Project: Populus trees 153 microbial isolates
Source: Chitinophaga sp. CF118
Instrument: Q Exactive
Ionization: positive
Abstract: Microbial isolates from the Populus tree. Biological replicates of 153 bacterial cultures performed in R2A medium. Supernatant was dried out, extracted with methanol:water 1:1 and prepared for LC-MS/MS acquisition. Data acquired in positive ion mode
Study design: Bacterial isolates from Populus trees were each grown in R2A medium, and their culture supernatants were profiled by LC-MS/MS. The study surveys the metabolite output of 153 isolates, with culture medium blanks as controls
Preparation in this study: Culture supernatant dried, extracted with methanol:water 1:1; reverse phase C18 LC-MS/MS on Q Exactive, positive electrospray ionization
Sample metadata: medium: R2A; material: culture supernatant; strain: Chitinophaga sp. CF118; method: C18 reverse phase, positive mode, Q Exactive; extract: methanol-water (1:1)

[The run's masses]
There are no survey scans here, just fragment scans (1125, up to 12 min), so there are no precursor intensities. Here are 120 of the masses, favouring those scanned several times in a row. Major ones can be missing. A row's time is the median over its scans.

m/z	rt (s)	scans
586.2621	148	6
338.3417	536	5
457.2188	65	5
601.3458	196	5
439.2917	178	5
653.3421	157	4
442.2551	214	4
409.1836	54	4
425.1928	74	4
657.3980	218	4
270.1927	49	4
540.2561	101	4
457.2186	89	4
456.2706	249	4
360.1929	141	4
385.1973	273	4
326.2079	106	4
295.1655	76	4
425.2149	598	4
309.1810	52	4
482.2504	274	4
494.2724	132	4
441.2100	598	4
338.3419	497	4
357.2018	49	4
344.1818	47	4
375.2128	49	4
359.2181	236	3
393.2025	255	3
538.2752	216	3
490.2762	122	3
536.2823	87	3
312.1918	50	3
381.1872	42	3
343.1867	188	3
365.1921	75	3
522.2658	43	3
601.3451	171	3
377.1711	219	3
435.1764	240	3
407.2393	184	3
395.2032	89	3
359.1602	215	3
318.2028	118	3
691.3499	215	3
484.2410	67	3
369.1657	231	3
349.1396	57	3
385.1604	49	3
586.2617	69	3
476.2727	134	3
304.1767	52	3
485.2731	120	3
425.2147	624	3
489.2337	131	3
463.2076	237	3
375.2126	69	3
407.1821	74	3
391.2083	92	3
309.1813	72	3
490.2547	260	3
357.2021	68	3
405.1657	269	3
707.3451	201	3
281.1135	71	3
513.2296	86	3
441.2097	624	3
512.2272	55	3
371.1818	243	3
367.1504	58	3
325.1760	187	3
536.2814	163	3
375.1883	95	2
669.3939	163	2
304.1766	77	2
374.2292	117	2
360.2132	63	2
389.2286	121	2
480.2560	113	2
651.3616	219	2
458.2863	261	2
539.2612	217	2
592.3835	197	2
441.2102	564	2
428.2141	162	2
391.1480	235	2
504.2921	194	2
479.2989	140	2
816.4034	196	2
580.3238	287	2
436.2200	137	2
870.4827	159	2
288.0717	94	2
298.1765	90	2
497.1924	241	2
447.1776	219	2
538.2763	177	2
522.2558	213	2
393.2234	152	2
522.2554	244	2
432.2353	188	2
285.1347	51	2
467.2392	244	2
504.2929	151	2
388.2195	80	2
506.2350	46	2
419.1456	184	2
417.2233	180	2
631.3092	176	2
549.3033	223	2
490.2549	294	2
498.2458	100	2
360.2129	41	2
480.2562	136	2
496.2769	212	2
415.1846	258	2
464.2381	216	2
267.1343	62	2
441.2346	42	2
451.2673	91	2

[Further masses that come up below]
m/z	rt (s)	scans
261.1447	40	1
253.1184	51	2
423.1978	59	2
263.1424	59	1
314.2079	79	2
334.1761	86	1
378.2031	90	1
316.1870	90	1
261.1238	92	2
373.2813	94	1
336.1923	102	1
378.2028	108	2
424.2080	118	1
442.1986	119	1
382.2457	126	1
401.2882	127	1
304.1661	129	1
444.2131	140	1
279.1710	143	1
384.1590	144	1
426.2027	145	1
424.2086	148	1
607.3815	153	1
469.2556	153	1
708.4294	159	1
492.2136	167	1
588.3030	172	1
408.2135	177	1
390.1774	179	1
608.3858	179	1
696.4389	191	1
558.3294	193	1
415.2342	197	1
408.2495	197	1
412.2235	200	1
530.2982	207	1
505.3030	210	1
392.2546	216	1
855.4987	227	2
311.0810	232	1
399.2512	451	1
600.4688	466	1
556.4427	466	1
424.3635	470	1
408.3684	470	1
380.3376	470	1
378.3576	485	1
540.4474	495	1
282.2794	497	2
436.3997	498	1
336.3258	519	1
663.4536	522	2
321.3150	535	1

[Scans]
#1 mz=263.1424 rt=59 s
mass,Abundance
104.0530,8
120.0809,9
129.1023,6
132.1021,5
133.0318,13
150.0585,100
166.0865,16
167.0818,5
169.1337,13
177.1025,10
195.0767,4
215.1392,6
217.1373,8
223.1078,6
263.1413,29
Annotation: [M+H]+ of C11H22N2O3S; a weak lead is H-Ile-Met-OH, CCC(C)C(N)C(=O)NC(CCSC)C(=O)O or something close to it. Likely class: Carboxylic acids and derivatives.
Peak assignments: 263.1413 precursor; 217.1373 C10H21N2OS+; 215.1392 C10H19N2O3+; 177.1025 C10H13N2O+; 169.1337 C9H17N2O+; 167.0818 C8H11N2O2+; 166.0865 C9H12NO2+; 150.0585 C5H12NO2S+; 133.0318 C5H9O2S+; 132.1021 C6H14NO2+; 104.0530 C4H10NS+

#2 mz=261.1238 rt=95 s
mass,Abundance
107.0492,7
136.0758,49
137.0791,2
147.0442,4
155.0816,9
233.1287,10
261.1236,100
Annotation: [M+H]+ of C14H16N2O3. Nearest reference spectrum cyclo(tyrosyl-prolyl), O=C1C(Cc2ccc(O)cc2)N=C(O)C2CCCN12; the fit is partial, so an isomer is as likely.
Peak assignments: 261.1236 precursor; 233.1287 C13H17N2O2+; 155.0816 C7H11N2O2+; 147.0442 C9H7O2+; 136.0758 C8H10NO+; 107.0492 C7H7O+

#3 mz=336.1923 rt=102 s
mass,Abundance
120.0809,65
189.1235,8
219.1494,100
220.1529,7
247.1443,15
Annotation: [M+H]+ of C17H25N3O4; a weak lead is Phe-Val-Ala, CC(NC(=O)C(NC(=O)C(N)Cc1ccccc1)C(C)C)C(=O)O or something close to it.
Ranked candidates for C17H25N3O4 [M+H]+: Phe-Val-Ala, CC(NC(=O)C(NC(=O)C(N)Cc1ccccc1)C(C)C)C(=O)O, p=0.35; something else, p=0.65
Peak assignments: 247.1443 C14H19N2O2+; 219.1494 C13H19N2O+; 189.1235 C8H17N2O3+

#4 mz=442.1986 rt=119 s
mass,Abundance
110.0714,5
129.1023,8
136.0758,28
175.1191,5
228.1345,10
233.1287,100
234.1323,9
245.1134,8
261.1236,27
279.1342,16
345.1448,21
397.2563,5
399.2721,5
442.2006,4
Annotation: [M+H]+ of C23H27N3O6; a weak lead is Pro-Tyr-Tyr, O=C(O)C(Cc1ccc(O)cc1)NC(=O)C(Cc1ccc(O)cc1)NC(=O)C1CCCN1 or something close to it. Likely class: Polypeptides.
Ranked candidates for C23H27N3O6 [M+H]+: Pro-Tyr-Tyr, O=C(O)C(Cc1ccc(O)cc1)NC(=O)C(Cc1ccc(O)cc1)NC(=O)C1CCCN1, p=0.38; something else, p=0.62
Peak assignments: 442.2006 precursor; 345.1448 C18H21N2O5+; 279.1342 C14H19N2O4+; 261.1236 C14H17N2O3+; 245.1134 C10H17N2O5+; 233.1287 C13H17N2O2+; 228.1345 C10H18N3O3+; 136.0758 C8H10NO+; 110.0714 C5H8N3+

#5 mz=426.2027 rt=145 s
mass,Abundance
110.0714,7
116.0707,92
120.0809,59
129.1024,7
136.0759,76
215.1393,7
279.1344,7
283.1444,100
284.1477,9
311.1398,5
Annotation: Likely Phe-Tyr-Pro, NC(Cc1ccccc1)C(=O)NC(Cc1ccc(O)cc1)C(=O)N1CCCC1C(=O)O or a close isomer (C23H27N3O5, [M+H]+). Likely class: Carboxylic acids and derivatives.
Peak assignments: 311.1398 C18H19N2O3+; 283.1444 C17H19N2O2+; 279.1344 C14H19N2O4+; 215.1393 C10H19N2O3+; 136.0759 C8H10NO+; 116.0707 C5H10NO2+; 110.0714 C5H8N3+

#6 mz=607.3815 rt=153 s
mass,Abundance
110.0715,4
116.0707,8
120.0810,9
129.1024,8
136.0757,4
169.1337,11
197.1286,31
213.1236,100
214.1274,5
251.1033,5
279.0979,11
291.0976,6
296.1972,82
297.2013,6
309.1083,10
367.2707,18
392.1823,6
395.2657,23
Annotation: [M+H]+ of C30H50N6O7; a weak lead is CC(C)C(NC(=O)C1CCCN1)C(=O)NC(C(=O)NC(C(=O)N1CCCC1C(=O)N1CCCC1C(=O)O)C(C)C)C(C)C or something close to it. Likely class: Polypeptides.
Peak assignments: 395.2657 C20H35N4O4+; 392.1823 C19H26N3O6+; 309.1083 C14H17N2O6+; 296.1972 C15H26N3O3+; 291.0976 C14H15N2O5+; 279.0979 C13H15N2O5+; 213.1236 C10H17N2O3+; 197.1286 C10H17N2O2+; 169.1337 C9H17N2O+; 136.0757 C8H10NO+; 116.0707 C5H10NO2+; 110.0715 C5H8N3+

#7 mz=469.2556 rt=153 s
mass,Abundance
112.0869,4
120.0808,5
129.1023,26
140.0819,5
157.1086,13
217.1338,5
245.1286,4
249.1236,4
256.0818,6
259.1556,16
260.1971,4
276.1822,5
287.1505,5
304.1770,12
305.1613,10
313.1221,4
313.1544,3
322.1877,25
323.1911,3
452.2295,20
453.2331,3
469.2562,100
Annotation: [M+H]+ of C24H32N6O4; a weak lead is Arg-Phe-Phe, NC(N)=NCCCC(N)C(=O)NC(Cc1ccccc1)C(=O)NC(Cc1ccccc1)C(=O)O or something close to it. Likely class: Polypeptides.
Ranked candidates for C24H32N6O4 [M+H]+: Arg-Phe-Phe, NC(N)=NCCCC(N)C(=O)NC(Cc1ccccc1)C(=O)NC(Cc1ccccc1)C(=O)O, p=0.39; Phe-Arg-Phe, NC(N)=NCCCC(NC(=O)C(N)Cc1ccccc1)C(=O)NC(Cc1ccccc1)C(=O)O, p=0.05; something else, p=0.56
Peak assignments: 469.2562 precursor; 452.2295 C24H30N5O4+; 322.1877 C15H24N5O3+; 313.1544 C18H21N2O3+; 305.1613 C15H21N4O3+; 304.1770 C15H22N5O2+; 287.1505 C15H19N4O2+; 276.1822 C14H22N5O+; 260.1971 C12H26N3O3+; 259.1556 C14H19N4O+; 249.1236 C13H17N2O3+; 245.1286 C14H17N2O2+; 217.1338 C13H17N2O+; 157.1086 C6H13N4O+; 140.0819 C6H10N3O+; 112.0869 C5H10N3+

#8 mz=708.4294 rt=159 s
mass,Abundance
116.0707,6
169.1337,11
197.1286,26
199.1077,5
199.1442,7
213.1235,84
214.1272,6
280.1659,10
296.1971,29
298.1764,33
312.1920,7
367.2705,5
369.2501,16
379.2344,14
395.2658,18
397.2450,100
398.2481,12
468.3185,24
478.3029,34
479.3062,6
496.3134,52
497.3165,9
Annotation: Likely CC(C)C(NC(=O)C(NC(=O)C1CCCN1C(=O)C(N)C(C)O)C(C)C)C(=O)NC(C(=O)N1CCCC1C(=O)N1CCCC1C(=O)O)C(C)C or a close isomer (C34H57N7O9, [M+H]+). Likely class: Polypeptides.
Peak assignments: 496.3134 C24H42N5O6+; 312.1920 C15H26N3O4+; 298.1764 C14H24N3O4+; 296.1971 C15H26N3O3+; 280.1659 C14H22N3O3+; 213.1235 C10H17N2O3+; 199.1442 C10H19N2O2+; 199.1077 C9H15N2O3+; 197.1286 C10H17N2O2+; 169.1337 C9H17N2O+; 116.0707 C5H10NO2+

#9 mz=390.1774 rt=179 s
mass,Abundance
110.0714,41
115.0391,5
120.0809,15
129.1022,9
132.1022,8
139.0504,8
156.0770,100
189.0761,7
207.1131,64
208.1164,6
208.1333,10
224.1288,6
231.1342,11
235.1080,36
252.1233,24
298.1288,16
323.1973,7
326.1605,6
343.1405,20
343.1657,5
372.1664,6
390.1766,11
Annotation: [M+H]+ of C18H23N5O5; a weak lead is NC(CO)C(=O)NC(Cc1ccccc1)C(=O)NC(Cc1cnc[nH]1)C(=O)O or something close to it. Likely class: Polypeptides.
Ranked candidates for C18H23N5O5 [M+H]+: NC(CO)C(=O)NC(Cc1ccccc1)C(=O)NC(Cc1cnc[nH]1)C(=O)O, p=0.33; CC(N)C(=O)NC(Cc1ccc(O)cc1)C(=O)NC(Cc1cnc[nH]1)C(=O)O, p=0.03; something else, p=0.64
Peak assignments: 390.1766 precursor; 372.1664 C18H22N5O4+; 343.1405 C17H19N4O4+; 326.1605 C17H20N5O2+; 252.1233 C13H18NO4+; 235.1080 C12H15N2O3+; 231.1342 C10H19N2O4+; 224.1288 C12H18NO3+; 208.1333 C12H18NO2+; 207.1131 C11H15N2O2+; 189.0761 C8H13O5+; 156.0770 C6H10N3O2+; 139.0504 C6H7N2O2+; 132.1022 C6H14NO2+; 115.0391 C5H7O3+; 110.0714 C5H8N3+

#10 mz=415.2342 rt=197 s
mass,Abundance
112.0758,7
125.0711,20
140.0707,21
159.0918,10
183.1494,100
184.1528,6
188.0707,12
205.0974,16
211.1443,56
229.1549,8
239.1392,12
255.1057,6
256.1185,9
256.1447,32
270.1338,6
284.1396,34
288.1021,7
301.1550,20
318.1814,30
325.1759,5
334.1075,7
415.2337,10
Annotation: [M+H]+ of C22H30N4O4; a weak lead is CC(C)CC(NC(=O)C1CCCN1)C(=O)NC(Cc1c[nH]c2ccccc12)C(=O)O or something close to it.
Peak assignments: 415.2337 precursor; 318.1814 C17H24N3O3+; 301.1550 C17H21N2O3+; 284.1396 C16H18N3O2+; 256.1447 C15H18N3O+; 239.1392 C12H19N2O3+; 229.1549 C11H21N2O3+; 211.1443 C11H19N2O2+; 205.0974 C11H13N2O2+; 188.0707 C11H10NO2+; 183.1494 C10H19N2O+; 159.0918 C10H11N2+; 140.0707 C7H10NO2+; 125.0711 C6H9N2O+; 112.0758 C6H10NO+

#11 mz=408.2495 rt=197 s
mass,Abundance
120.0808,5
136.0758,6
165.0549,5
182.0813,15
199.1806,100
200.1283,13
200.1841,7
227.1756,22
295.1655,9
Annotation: [M+H]+ of C21H33N3O5; a weak lead is Ile-Leu-Tyr, CCC(C)C(N)C(=O)NC(CC(C)C)C(=O)NC(Cc1ccc(O)cc1)C(=O)O or something close to it. Likely class: Polypeptides.
Peak assignments: 295.1655 C15H23N2O4+; 227.1756 C12H23N2O2+; 200.1283 C10H18NO3+; 199.1806 C11H23N2O+; 182.0813 C9H12NO3+; 165.0549 C9H9O3+; 136.0758 C8H10NO+

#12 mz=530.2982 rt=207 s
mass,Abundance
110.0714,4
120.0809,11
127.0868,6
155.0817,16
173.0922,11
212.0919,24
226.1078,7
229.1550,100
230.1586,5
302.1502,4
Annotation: [M+H]+ of C27H39N5O6; a weak lead is CCC(C)C(NC(=O)C1CCCN1C(=O)C(Cc1ccccc1)NC(=O)C1CCCN1C(=O)CN)C(=O)O or something close to it.
Peak assignments: 302.1502 C16H20N3O3+; 229.1550 C11H21N2O3+; 226.1078 C11H16NO4+; 212.0919 C10H14NO4+; 173.0922 C7H13N2O3+; 155.0817 C7H11N2O2+; 127.0868 C6H11N2O+; 110.0714 C5H8N3+

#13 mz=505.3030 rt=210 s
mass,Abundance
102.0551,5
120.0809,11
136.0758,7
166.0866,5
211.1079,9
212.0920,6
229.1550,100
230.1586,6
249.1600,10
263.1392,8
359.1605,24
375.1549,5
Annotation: [M+H]+ of C26H40N4O6; a weak lead is CCC(C)C(NC(=O)C1CCCN1C(=O)C(NC(=O)C(N)Cc1ccc(O)cc1)C(C)CC)C(=O)O or something close to it.
Peak assignments: 375.1549 C19H23N2O6+; 359.1605 C19H23N2O5+; 263.1392 C14H19N2O3+; 249.1600 C14H21N2O2+; 229.1550 C11H21N2O3+; 212.0920 C10H14NO4+; 211.1079 C10H15N2O3+; 166.0866 C9H12NO2+; 136.0758 C8H10NO+; 102.0551 C4H8NO2+

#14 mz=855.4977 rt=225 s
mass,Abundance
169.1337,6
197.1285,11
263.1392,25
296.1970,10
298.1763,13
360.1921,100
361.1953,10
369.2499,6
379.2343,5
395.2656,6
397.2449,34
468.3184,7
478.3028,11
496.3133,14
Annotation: [M+H]+ of C43H66N8O10; a weak lead is CC(C)C(NC(=O)C(NC(=O)C1CCCN1C(=O)C(N)C(C)O)C(C)C)C(=O)NC(C(=O)N1CCCC1C(=O)N1CCCC1C(=O)NC(Cc1ccccc1)C(=O)O)C(C)C or something close to it. Likely class: Polypeptides.
Peak assignments: 298.1763 C14H24N3O4+; 296.1970 C15H26N3O3+; 263.1392 C14H19N2O3+; 197.1285 C10H17N2O2+; 169.1337 C9H17N2O+

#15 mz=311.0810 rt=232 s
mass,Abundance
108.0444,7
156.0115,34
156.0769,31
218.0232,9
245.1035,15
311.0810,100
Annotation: [M+H]+ of Sulfadimethoxine (C12H14N4O4S); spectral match. COc1cc(NS(=O)(=O)c2ccc(N)cc2)nc(OC)n1 A positional isomer or stereoisomer could give the same spectrum. Class: Benzene and substituted derivatives.
Peak assignments: 311.0810 precursor; 245.1035 C12H13N4O2+; 218.0232 C6H8N3O4S+; 156.0769 C6H10N3O2+; 156.0115 C6H6NO2S+; 108.0444 C6H6NO+

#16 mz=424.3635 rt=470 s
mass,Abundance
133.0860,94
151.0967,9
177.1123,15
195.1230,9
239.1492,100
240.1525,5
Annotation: Likely Laureth-5, CCCCCCCCCCCCOCCOCCOCCOCCOCCO or a close isomer (C22H46O6, [M+NH4]+). Likely class: Organooxygen compounds.
Ranked candidates for C22H46O6 [M+NH4]+: Laureth-5, CCCCCCCCCCCCOCCOCCOCCOCCOCCO, p=0.44; CCCCCCCCCCC(C)OCCOCCOCCOCCOCCO, p=0.17; CCCCCCCCCC(CC)OCCOCCOCCOCCOCCO, p=0.04; CCCCCCCC(CCCC)OCCOCCOCCOCCOCCO, p=0.03; something else, p=0.32
Peak assignments: 239.1492 C10H23O6+; 195.1230 C8H19O5+; 151.0967 C6H15O4+

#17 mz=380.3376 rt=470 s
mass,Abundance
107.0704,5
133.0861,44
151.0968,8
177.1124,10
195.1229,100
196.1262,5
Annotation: [M+NH4]+ of C20H42O5; a weak lead is 3,6,9,12-Tetraoxatetracosan-1-ol, CCCCCCCCCCCCOCCOCCOCCOCCO or something close to it. Likely class: Organooxygen compounds.
Peak assignments: 195.1229 C8H19O5+; 151.0968 C6H15O4+; 107.0704 C4H11O3+

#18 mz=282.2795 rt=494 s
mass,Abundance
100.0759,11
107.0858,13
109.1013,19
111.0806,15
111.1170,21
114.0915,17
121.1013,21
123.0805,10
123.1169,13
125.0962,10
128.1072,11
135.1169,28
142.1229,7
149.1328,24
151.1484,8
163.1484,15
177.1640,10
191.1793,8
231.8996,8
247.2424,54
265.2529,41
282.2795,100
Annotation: A weak lead: FA 18:1 amide, C18H35NO, [M+H]+.
Peak assignments: 282.2795 precursor; 265.2529 C18H33O+; 247.2424 C18H31+; 151.1484 C11H19+; 149.1328 C11H17+; 142.1229 C8H16NO+; 135.1169 C10H15+; 128.1072 C7H14NO+; 125.0962 C8H13O+; 123.1169 C9H15+; 123.0805 C8H11O+; 121.1013 C9H13+; 114.0915 C6H12NO+; 111.1170 C8H15+; 111.0806 C7H11O+; 109.1013 C8H13+; 107.0858 C8H11+; 100.0759 C5H10NO+

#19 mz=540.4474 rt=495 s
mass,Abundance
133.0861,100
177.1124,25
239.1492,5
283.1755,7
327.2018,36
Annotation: [M+NH4]+ of C28H58O8; a weak lead is CCCCCCCCCCCCCCOCCOCCOCCOCCOCCOCCOCCO or something close to it. Likely class: Organooxygen compounds.
Peak assignments: 327.2018 C14H31O8+; 283.1755 C12H27O7+; 239.1492 C10H23O6+

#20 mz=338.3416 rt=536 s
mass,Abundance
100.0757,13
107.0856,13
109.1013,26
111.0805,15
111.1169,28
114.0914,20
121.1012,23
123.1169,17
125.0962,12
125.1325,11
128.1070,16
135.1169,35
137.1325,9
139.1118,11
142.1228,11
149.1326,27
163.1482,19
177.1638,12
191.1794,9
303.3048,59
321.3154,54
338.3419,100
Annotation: C22H43NO, seen as [M+H]+: FA 22:1 amide. Class: fatty acid amide.
Peak assignments: 338.3419 precursor; 321.3154 C22H41O+; 303.3048 C22H39+; 177.1638 C13H21+; 163.1482 C12H19+; 149.1326 C11H17+; 142.1228 C8H16NO+; 139.1118 C9H15O+; 137.1325 C10H17+; 135.1169 C10H15+; 128.1070 C7H14NO+; 125.1325 C9H17+; 123.1169 C9H15+; 121.1012 C9H13+; 114.0914 C6H12NO+; 111.1169 C8H15+; 109.1013 C8H13+

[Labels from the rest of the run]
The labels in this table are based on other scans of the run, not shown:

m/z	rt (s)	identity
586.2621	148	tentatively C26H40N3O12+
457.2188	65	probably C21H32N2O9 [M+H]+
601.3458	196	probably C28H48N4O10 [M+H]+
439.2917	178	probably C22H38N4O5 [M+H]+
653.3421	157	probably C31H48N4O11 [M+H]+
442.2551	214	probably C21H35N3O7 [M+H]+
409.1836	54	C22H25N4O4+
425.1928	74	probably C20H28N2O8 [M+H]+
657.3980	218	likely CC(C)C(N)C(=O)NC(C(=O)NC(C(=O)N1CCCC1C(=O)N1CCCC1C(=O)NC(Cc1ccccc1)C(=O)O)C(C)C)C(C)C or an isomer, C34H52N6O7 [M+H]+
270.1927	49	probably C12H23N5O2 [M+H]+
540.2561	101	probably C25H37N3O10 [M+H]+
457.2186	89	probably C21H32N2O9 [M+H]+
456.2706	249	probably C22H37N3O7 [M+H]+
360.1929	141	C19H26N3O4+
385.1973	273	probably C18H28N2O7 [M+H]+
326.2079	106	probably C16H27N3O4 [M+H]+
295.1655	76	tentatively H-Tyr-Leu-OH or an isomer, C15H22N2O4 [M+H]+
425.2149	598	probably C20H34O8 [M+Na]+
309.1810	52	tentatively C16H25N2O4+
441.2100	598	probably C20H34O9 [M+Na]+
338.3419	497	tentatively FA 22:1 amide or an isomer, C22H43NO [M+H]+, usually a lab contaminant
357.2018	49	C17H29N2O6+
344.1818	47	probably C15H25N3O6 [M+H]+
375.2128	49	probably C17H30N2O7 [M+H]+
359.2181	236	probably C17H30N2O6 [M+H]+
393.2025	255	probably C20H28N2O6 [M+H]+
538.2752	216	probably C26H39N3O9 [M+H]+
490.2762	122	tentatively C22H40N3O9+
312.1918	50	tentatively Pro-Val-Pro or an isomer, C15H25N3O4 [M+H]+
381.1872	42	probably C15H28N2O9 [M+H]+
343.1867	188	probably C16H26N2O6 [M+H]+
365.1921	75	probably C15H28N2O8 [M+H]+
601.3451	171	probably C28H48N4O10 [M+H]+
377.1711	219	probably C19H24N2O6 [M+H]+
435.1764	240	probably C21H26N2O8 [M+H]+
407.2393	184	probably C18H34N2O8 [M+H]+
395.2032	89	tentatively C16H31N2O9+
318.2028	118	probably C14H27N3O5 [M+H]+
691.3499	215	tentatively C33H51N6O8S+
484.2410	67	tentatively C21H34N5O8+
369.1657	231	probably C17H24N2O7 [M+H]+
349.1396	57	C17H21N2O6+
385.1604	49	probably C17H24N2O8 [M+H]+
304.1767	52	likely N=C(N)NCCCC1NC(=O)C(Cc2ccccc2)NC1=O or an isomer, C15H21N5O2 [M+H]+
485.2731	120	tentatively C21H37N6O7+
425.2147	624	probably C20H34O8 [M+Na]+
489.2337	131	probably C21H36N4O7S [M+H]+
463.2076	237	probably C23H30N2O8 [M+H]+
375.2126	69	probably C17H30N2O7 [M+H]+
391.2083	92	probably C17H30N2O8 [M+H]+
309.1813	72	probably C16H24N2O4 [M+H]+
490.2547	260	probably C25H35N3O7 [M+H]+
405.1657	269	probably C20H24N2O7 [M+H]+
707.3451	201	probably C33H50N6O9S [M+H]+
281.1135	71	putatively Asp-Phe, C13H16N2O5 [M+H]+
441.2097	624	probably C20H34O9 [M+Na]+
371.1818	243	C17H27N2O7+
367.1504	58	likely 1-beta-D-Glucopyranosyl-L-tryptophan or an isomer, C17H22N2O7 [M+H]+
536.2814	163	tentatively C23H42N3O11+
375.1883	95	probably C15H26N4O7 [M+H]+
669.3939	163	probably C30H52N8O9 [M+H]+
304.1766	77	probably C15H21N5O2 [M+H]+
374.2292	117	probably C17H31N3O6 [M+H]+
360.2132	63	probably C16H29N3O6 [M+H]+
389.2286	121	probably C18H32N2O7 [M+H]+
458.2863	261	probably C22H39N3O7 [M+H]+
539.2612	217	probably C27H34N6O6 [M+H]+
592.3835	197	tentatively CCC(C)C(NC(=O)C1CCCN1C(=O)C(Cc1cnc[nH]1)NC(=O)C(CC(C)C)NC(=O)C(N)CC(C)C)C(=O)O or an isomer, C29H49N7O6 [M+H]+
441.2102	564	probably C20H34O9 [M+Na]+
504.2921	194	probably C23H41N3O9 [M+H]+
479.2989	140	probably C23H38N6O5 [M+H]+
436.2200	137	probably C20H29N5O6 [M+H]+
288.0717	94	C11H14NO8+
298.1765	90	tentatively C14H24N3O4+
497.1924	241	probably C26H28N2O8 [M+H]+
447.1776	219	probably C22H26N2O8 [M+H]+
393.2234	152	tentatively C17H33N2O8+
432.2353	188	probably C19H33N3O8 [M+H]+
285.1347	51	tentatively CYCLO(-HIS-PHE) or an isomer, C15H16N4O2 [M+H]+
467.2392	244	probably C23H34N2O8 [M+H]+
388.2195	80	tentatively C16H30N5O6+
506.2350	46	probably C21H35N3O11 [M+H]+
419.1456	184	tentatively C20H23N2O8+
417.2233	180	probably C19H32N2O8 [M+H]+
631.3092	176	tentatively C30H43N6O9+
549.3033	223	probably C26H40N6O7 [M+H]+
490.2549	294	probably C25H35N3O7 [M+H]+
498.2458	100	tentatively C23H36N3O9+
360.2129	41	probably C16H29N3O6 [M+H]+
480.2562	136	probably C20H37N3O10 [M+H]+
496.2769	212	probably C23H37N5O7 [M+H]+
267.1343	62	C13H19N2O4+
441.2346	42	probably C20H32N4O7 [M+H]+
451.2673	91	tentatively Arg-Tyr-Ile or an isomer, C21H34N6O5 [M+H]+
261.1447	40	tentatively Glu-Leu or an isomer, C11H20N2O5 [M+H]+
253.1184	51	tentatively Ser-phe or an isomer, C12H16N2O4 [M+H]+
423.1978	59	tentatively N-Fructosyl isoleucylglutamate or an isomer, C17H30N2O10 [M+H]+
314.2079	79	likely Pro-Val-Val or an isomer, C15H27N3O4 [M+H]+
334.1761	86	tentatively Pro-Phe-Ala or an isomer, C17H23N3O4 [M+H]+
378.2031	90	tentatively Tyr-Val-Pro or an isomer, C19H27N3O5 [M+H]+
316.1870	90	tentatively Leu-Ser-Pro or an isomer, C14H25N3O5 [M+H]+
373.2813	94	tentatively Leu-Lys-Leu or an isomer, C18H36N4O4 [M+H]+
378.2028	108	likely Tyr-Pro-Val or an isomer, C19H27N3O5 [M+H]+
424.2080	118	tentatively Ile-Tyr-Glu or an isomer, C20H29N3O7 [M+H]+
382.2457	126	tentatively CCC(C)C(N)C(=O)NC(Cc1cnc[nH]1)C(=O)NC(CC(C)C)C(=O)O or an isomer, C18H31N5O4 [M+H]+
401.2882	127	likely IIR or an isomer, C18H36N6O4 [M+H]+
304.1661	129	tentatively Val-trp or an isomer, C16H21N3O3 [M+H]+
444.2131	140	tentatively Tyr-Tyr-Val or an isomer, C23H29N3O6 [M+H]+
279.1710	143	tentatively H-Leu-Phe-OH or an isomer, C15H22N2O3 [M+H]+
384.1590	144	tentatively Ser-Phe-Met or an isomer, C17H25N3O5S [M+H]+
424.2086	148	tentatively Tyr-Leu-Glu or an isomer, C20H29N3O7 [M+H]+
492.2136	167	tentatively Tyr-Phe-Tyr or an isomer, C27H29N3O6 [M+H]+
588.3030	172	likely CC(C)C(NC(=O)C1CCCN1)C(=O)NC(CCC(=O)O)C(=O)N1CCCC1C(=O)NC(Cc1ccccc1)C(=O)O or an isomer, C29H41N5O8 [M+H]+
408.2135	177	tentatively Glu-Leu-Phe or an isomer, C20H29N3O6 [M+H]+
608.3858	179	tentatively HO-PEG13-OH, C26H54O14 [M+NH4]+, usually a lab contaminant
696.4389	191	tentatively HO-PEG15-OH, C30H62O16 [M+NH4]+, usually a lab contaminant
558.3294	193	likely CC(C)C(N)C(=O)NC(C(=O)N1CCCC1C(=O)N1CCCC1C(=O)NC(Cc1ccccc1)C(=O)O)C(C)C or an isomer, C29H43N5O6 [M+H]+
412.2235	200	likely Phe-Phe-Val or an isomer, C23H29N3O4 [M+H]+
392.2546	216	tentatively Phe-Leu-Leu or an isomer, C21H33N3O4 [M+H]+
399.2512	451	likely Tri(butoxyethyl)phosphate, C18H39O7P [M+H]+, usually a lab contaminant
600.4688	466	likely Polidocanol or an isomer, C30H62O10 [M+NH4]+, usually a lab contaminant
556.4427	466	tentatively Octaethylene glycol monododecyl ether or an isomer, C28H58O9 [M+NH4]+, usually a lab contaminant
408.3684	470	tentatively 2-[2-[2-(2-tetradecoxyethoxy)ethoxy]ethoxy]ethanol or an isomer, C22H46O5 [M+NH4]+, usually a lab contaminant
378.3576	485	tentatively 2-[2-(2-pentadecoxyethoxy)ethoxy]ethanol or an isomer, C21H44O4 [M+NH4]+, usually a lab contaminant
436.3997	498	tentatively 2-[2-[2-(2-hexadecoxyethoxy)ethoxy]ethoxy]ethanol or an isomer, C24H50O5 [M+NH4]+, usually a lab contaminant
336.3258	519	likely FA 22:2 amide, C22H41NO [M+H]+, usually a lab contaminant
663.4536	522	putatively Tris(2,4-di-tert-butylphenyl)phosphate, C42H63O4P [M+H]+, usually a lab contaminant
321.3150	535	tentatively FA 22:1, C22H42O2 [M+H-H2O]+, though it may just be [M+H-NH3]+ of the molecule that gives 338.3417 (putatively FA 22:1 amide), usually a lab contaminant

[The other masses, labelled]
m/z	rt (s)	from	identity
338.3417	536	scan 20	putatively FA 22:1 amide, C22H43NO [M+H]+, usually a lab contaminant
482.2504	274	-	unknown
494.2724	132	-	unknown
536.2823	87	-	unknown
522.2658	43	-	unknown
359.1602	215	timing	probably [M+H-H2O]+ of the molecule that gives 377.1711 (C19H24N2O6)
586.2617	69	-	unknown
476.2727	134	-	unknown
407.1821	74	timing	probably [M+H-H2O]+ of the molecule that gives 425.1928 (C20H28N2O8)
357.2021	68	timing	probably [M+H-H2O]+ of the molecule that gives 375.2126 (C17H30N2O7)
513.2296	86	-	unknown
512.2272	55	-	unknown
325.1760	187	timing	probably [M+H-H2O]+ of the molecule that gives 343.1867 (C16H26N2O6)
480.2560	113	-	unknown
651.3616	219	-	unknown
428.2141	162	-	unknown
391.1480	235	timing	probably [M+Na]+ of the molecule that gives 369.1657 (C17H24N2O7)
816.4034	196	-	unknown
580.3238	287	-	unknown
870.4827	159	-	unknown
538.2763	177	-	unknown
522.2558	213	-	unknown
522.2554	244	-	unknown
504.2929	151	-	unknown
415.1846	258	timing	probably [M+Na]+ of the molecule that gives 393.2025 (C20H28N2O6)
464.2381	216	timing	probably [M+Na]+ of the molecule that gives 442.2551 (C21H35N3O7)
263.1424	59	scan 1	tentatively H-Ile-Met-OH or an isomer, C11H22N2O3S [M+H]+
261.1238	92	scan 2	tentatively cyclo(tyrosyl-prolyl) or an isomer, C14H16N2O3 [M+H]+
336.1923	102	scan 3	tentatively Phe-Val-Ala or an isomer, C17H25N3O4 [M+H]+
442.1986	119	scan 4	tentatively Pro-Tyr-Tyr or an isomer, C23H27N3O6 [M+H]+
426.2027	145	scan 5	likely Phe-Tyr-Pro or an isomer, C23H27N3O5 [M+H]+
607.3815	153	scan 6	tentatively CC(C)C(NC(=O)C1CCCN1)C(=O)NC(C(=O)NC(C(=O)N1CCCC1C(=O)N1CCCC1C(=O)O)C(C)C)C(C)C or an isomer, C30H50N6O7 [M+H]+
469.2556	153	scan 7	tentatively Arg-Phe-Phe or an isomer, C24H32N6O4 [M+H]+
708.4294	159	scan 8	likely CC(C)C(NC(=O)C(NC(=O)C1CCCN1C(=O)C(N)C(C)O)C(C)C)C(=O)NC(C(=O)N1CCCC1C(=O)N1CCCC1C(=O)O)C(C)C or an isomer, C34H57N7O9 [M+H]+
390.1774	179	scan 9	tentatively NC(CO)C(=O)NC(Cc1ccccc1)C(=O)NC(Cc1cnc[nH]1)C(=O)O or an isomer, C18H23N5O5 [M+H]+
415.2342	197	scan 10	tentatively CC(C)CC(NC(=O)C1CCCN1)C(=O)NC(Cc1c[nH]c2ccccc12)C(=O)O or an isomer, C22H30N4O4 [M+H]+
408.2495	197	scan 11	tentatively Ile-Leu-Tyr or an isomer, C21H33N3O5 [M+H]+
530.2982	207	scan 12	tentatively CCC(C)C(NC(=O)C1CCCN1C(=O)C(Cc1ccccc1)NC(=O)C1CCCN1C(=O)CN)C(=O)O or an isomer, C27H39N5O6 [M+H]+
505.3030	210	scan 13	tentatively CCC(C)C(NC(=O)C1CCCN1C(=O)C(NC(=O)C(N)Cc1ccc(O)cc1)C(C)CC)C(=O)O or an isomer, C26H40N4O6 [M+H]+
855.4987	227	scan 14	tentatively CC(C)C(NC(=O)C(NC(=O)C1CCCN1C(=O)C(N)C(C)O)C(C)C)C(=O)NC(C(=O)N1CCCC1C(=O)N1CCCC1C(=O)NC(Cc1ccccc1)C(=O)O)C(C)C or an isomer, C43H66N8O10 [M+H]+
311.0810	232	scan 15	putatively Sulfadimethoxine, C12H14N4O4S [M+H]+, often an added standard
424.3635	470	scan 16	likely Laureth-5 or an isomer, C22H46O6 [M+NH4]+, usually a lab contaminant
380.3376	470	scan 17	tentatively 3,6,9,12-Tetraoxatetracosan-1-ol or an isomer, C20H42O5 [M+NH4]+, usually a lab contaminant
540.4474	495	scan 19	tentatively CCCCCCCCCCCCCCOCCOCCOCCOCCOCCOCCOCCO or an isomer, C28H58O8 [M+NH4]+, usually a lab contaminant
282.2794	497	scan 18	tentatively FA 18:1 amide, C18H35NO [M+H]+, usually a lab contaminant

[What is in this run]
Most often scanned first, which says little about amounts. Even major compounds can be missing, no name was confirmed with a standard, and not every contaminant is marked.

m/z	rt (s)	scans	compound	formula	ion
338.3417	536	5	putatively FA 22:1 amide, usually a lab contaminant	C22H43NO	[M+H]+
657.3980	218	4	likely CC(C)C(N)C(=O)NC(C(=O)NC(C(=O)N1CCCC1C(=O)N1CCCC1C(=O)NC(Cc1ccccc1)C(=O)O)C(C)C)C(C)C or an isomer	C34H52N6O7	[M+H]+
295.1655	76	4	tentatively H-Tyr-Leu-OH or an isomer	C15H22N2O4	[M+H]+
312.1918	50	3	tentatively Pro-Val-Pro or an isomer	C15H25N3O4	[M+H]+
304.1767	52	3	likely N=C(N)NCCCC1NC(=O)C(Cc2ccccc2)NC1=O or an isomer	C15H21N5O2	[M+H]+
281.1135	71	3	putatively Asp-Phe	C13H16N2O5	[M+H]+
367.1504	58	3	likely 1-beta-D-Glucopyranosyl-L-tryptophan or an isomer	C17H22N2O7	[M+H]+
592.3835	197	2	tentatively CCC(C)C(NC(=O)C1CCCN1C(=O)C(Cc1cnc[nH]1)NC(=O)C(CC(C)C)NC(=O)C(N)CC(C)C)C(=O)O or an isomer	C29H49N7O6	[M+H]+
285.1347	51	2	tentatively CYCLO(-HIS-PHE) or an isomer	C15H16N4O2	[M+H]+
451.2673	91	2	tentatively Arg-Tyr-Ile or an isomer	C21H34N6O5	[M+H]+
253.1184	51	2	tentatively Ser-phe or an isomer	C12H16N2O4	[M+H]+
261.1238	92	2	tentatively cyclo(tyrosyl-prolyl) or an isomer	C14H16N2O3	[M+H]+
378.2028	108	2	likely Tyr-Pro-Val or an isomer	C19H27N3O5	[M+H]+
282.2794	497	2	tentatively FA 18:1 amide, usually a lab contaminant	C18H35NO	[M+H]+
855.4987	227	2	tentatively CC(C)C(NC(=O)C(NC(=O)C1CCCN1C(=O)C(N)C(C)O)C(C)C)C(=O)NC(C(=O)N1CCCC1C(=O)N1CCCC1C(=O)NC(Cc1ccccc1)C(=O)O)C(C)C or an isomer	C43H66N8O10	[M+H]+
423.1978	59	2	tentatively N-Fructosyl isoleucylglutamate or an isomer	C17H30N2O10	[M+H]+
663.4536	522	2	putatively Tris(2,4-di-tert-butylphenyl)phosphate, usually a lab contaminant	C42H63O4P	[M+H]+
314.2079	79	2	likely Pro-Val-Val or an isomer	C15H27N3O4	[M+H]+
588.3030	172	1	likely CC(C)C(NC(=O)C1CCCN1)C(=O)NC(CCC(=O)O)C(=O)N1CCCC1C(=O)NC(Cc1ccccc1)C(=O)O or an isomer	C29H41N5O8	[M+H]+
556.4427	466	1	tentatively Octaethylene glycol monododecyl ether or an isomer, usually a lab contaminant	C28H58O9	[M+NH4]+
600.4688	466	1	likely Polidocanol or an isomer, usually a lab contaminant	C30H62O10	[M+NH4]+
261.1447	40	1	tentatively Glu-Leu or an isomer	C11H20N2O5	[M+H]+
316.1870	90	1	tentatively Leu-Ser-Pro or an isomer	C14H25N3O5	[M+H]+
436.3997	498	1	tentatively 2-[2-[2-(2-hexadecoxyethoxy)ethoxy]ethoxy]ethanol or an isomer, usually a lab contaminant	C24H50O5	[M+NH4]+
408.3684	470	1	tentatively 2-[2-[2-(2-tetradecoxyethoxy)ethoxy]ethoxy]ethanol or an isomer, usually a lab contaminant	C22H46O5	[M+NH4]+
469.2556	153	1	tentatively Arg-Phe-Phe or an isomer	C24H32N6O4	[M+H]+
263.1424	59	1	tentatively H-Ile-Met-OH or an isomer	C11H22N2O3S	[M+H]+
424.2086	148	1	tentatively Tyr-Leu-Glu or an isomer	C20H29N3O7	[M+H]+
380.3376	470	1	tentatively 3,6,9,12-Tetraoxatetracosan-1-ol or an isomer, usually a lab contaminant	C20H42O5	[M+NH4]+
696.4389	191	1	tentatively HO-PEG15-OH, usually a lab contaminant	C30H62O16	[M+NH4]+
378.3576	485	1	tentatively 2-[2-(2-pentadecoxyethoxy)ethoxy]ethanol or an isomer, usually a lab contaminant	C21H44O4	[M+NH4]+
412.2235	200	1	likely Phe-Phe-Val or an isomer	C23H29N3O4	[M+H]+
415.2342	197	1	tentatively CC(C)CC(NC(=O)C1CCCN1)C(=O)NC(Cc1c[nH]c2ccccc12)C(=O)O or an isomer	C22H30N4O4	[M+H]+
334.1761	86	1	tentatively Pro-Phe-Ala or an isomer	C17H23N3O4	[M+H]+
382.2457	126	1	tentatively CCC(C)C(N)C(=O)NC(Cc1cnc[nH]1)C(=O)NC(CC(C)C)C(=O)O or an isomer	C18H31N5O4	[M+H]+
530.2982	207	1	tentatively CCC(C)C(NC(=O)C1CCCN1C(=O)C(Cc1ccccc1)NC(=O)C1CCCN1C(=O)CN)C(=O)O or an isomer	C27H39N5O6	[M+H]+
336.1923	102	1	tentatively Phe-Val-Ala or an isomer	C17H25N3O4	[M+H]+
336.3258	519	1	likely FA 22:2 amide, usually a lab contaminant	C22H41NO	[M+H]+
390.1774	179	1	tentatively NC(CO)C(=O)NC(Cc1ccccc1)C(=O)NC(Cc1cnc[nH]1)C(=O)O or an isomer	C18H23N5O5	[M+H]+
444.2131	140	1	tentatively Tyr-Tyr-Val or an isomer	C23H29N3O6	[M+H]+
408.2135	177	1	tentatively Glu-Leu-Phe or an isomer	C20H29N3O6	[M+H]+
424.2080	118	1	tentatively Ile-Tyr-Glu or an isomer	C20H29N3O7	[M+H]+
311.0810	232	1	putatively Sulfadimethoxine, often an added standard	C12H14N4O4S	[M+H]+
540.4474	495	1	tentatively CCCCCCCCCCCCCCOCCOCCOCCOCCOCCOCCOCCO or an isomer, usually a lab contaminant	C28H58O8	[M+NH4]+
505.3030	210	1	tentatively CCC(C)C(NC(=O)C1CCCN1C(=O)C(NC(=O)C(N)Cc1ccc(O)cc1)C(C)CC)C(=O)O or an isomer	C26H40N4O6	[M+H]+
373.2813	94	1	tentatively Leu-Lys-Leu or an isomer	C18H36N4O4	[M+H]+
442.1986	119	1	tentatively Pro-Tyr-Tyr or an isomer	C23H27N3O6	[M+H]+
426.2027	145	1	likely Phe-Tyr-Pro or an isomer	C23H27N3O5	[M+H]+
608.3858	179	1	tentatively HO-PEG13-OH, usually a lab contaminant	C26H54O14	[M+NH4]+
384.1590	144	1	tentatively Ser-Phe-Met or an isomer	C17H25N3O5S	[M+H]+
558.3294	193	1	likely CC(C)C(N)C(=O)NC(C(=O)N1CCCC1C(=O)N1CCCC1C(=O)NC(Cc1ccccc1)C(=O)O)C(C)C or an isomer	C29H43N5O6	[M+H]+
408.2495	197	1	tentatively Ile-Leu-Tyr or an isomer	C21H33N3O5	[M+H]+
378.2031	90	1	tentatively Tyr-Val-Pro or an isomer	C19H27N3O5	[M+H]+
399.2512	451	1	likely Tri(butoxyethyl)phosphate, usually a lab contaminant	C18H39O7P	[M+H]+
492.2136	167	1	tentatively Tyr-Phe-Tyr or an isomer	C27H29N3O6	[M+H]+
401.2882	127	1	likely IIR or an isomer	C18H36N6O4	[M+H]+
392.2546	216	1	tentatively Phe-Leu-Leu or an isomer	C21H33N3O4	[M+H]+
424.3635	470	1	likely Laureth-5 or an isomer, usually a lab contaminant	C22H46O6	[M+NH4]+
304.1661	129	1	tentatively Val-trp or an isomer	C16H21N3O3	[M+H]+
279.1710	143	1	tentatively H-Leu-Phe-OH or an isomer	C15H22N2O3	[M+H]+
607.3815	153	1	tentatively CC(C)C(NC(=O)C1CCCN1)C(=O)NC(C(=O)NC(C(=O)N1CCCC1C(=O)N1CCCC1C(=O)O)C(C)C)C(C)C or an isomer	C30H50N6O7	[M+H]+
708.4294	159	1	likely CC(C)C(NC(=O)C(NC(=O)C1CCCN1C(=O)C(N)C(C)O)C(C)C)C(=O)NC(C(=O)N1CCCC1C(=O)N1CCCC1C(=O)O)C(C)C or an isomer	C34H57N7O9	[M+H]+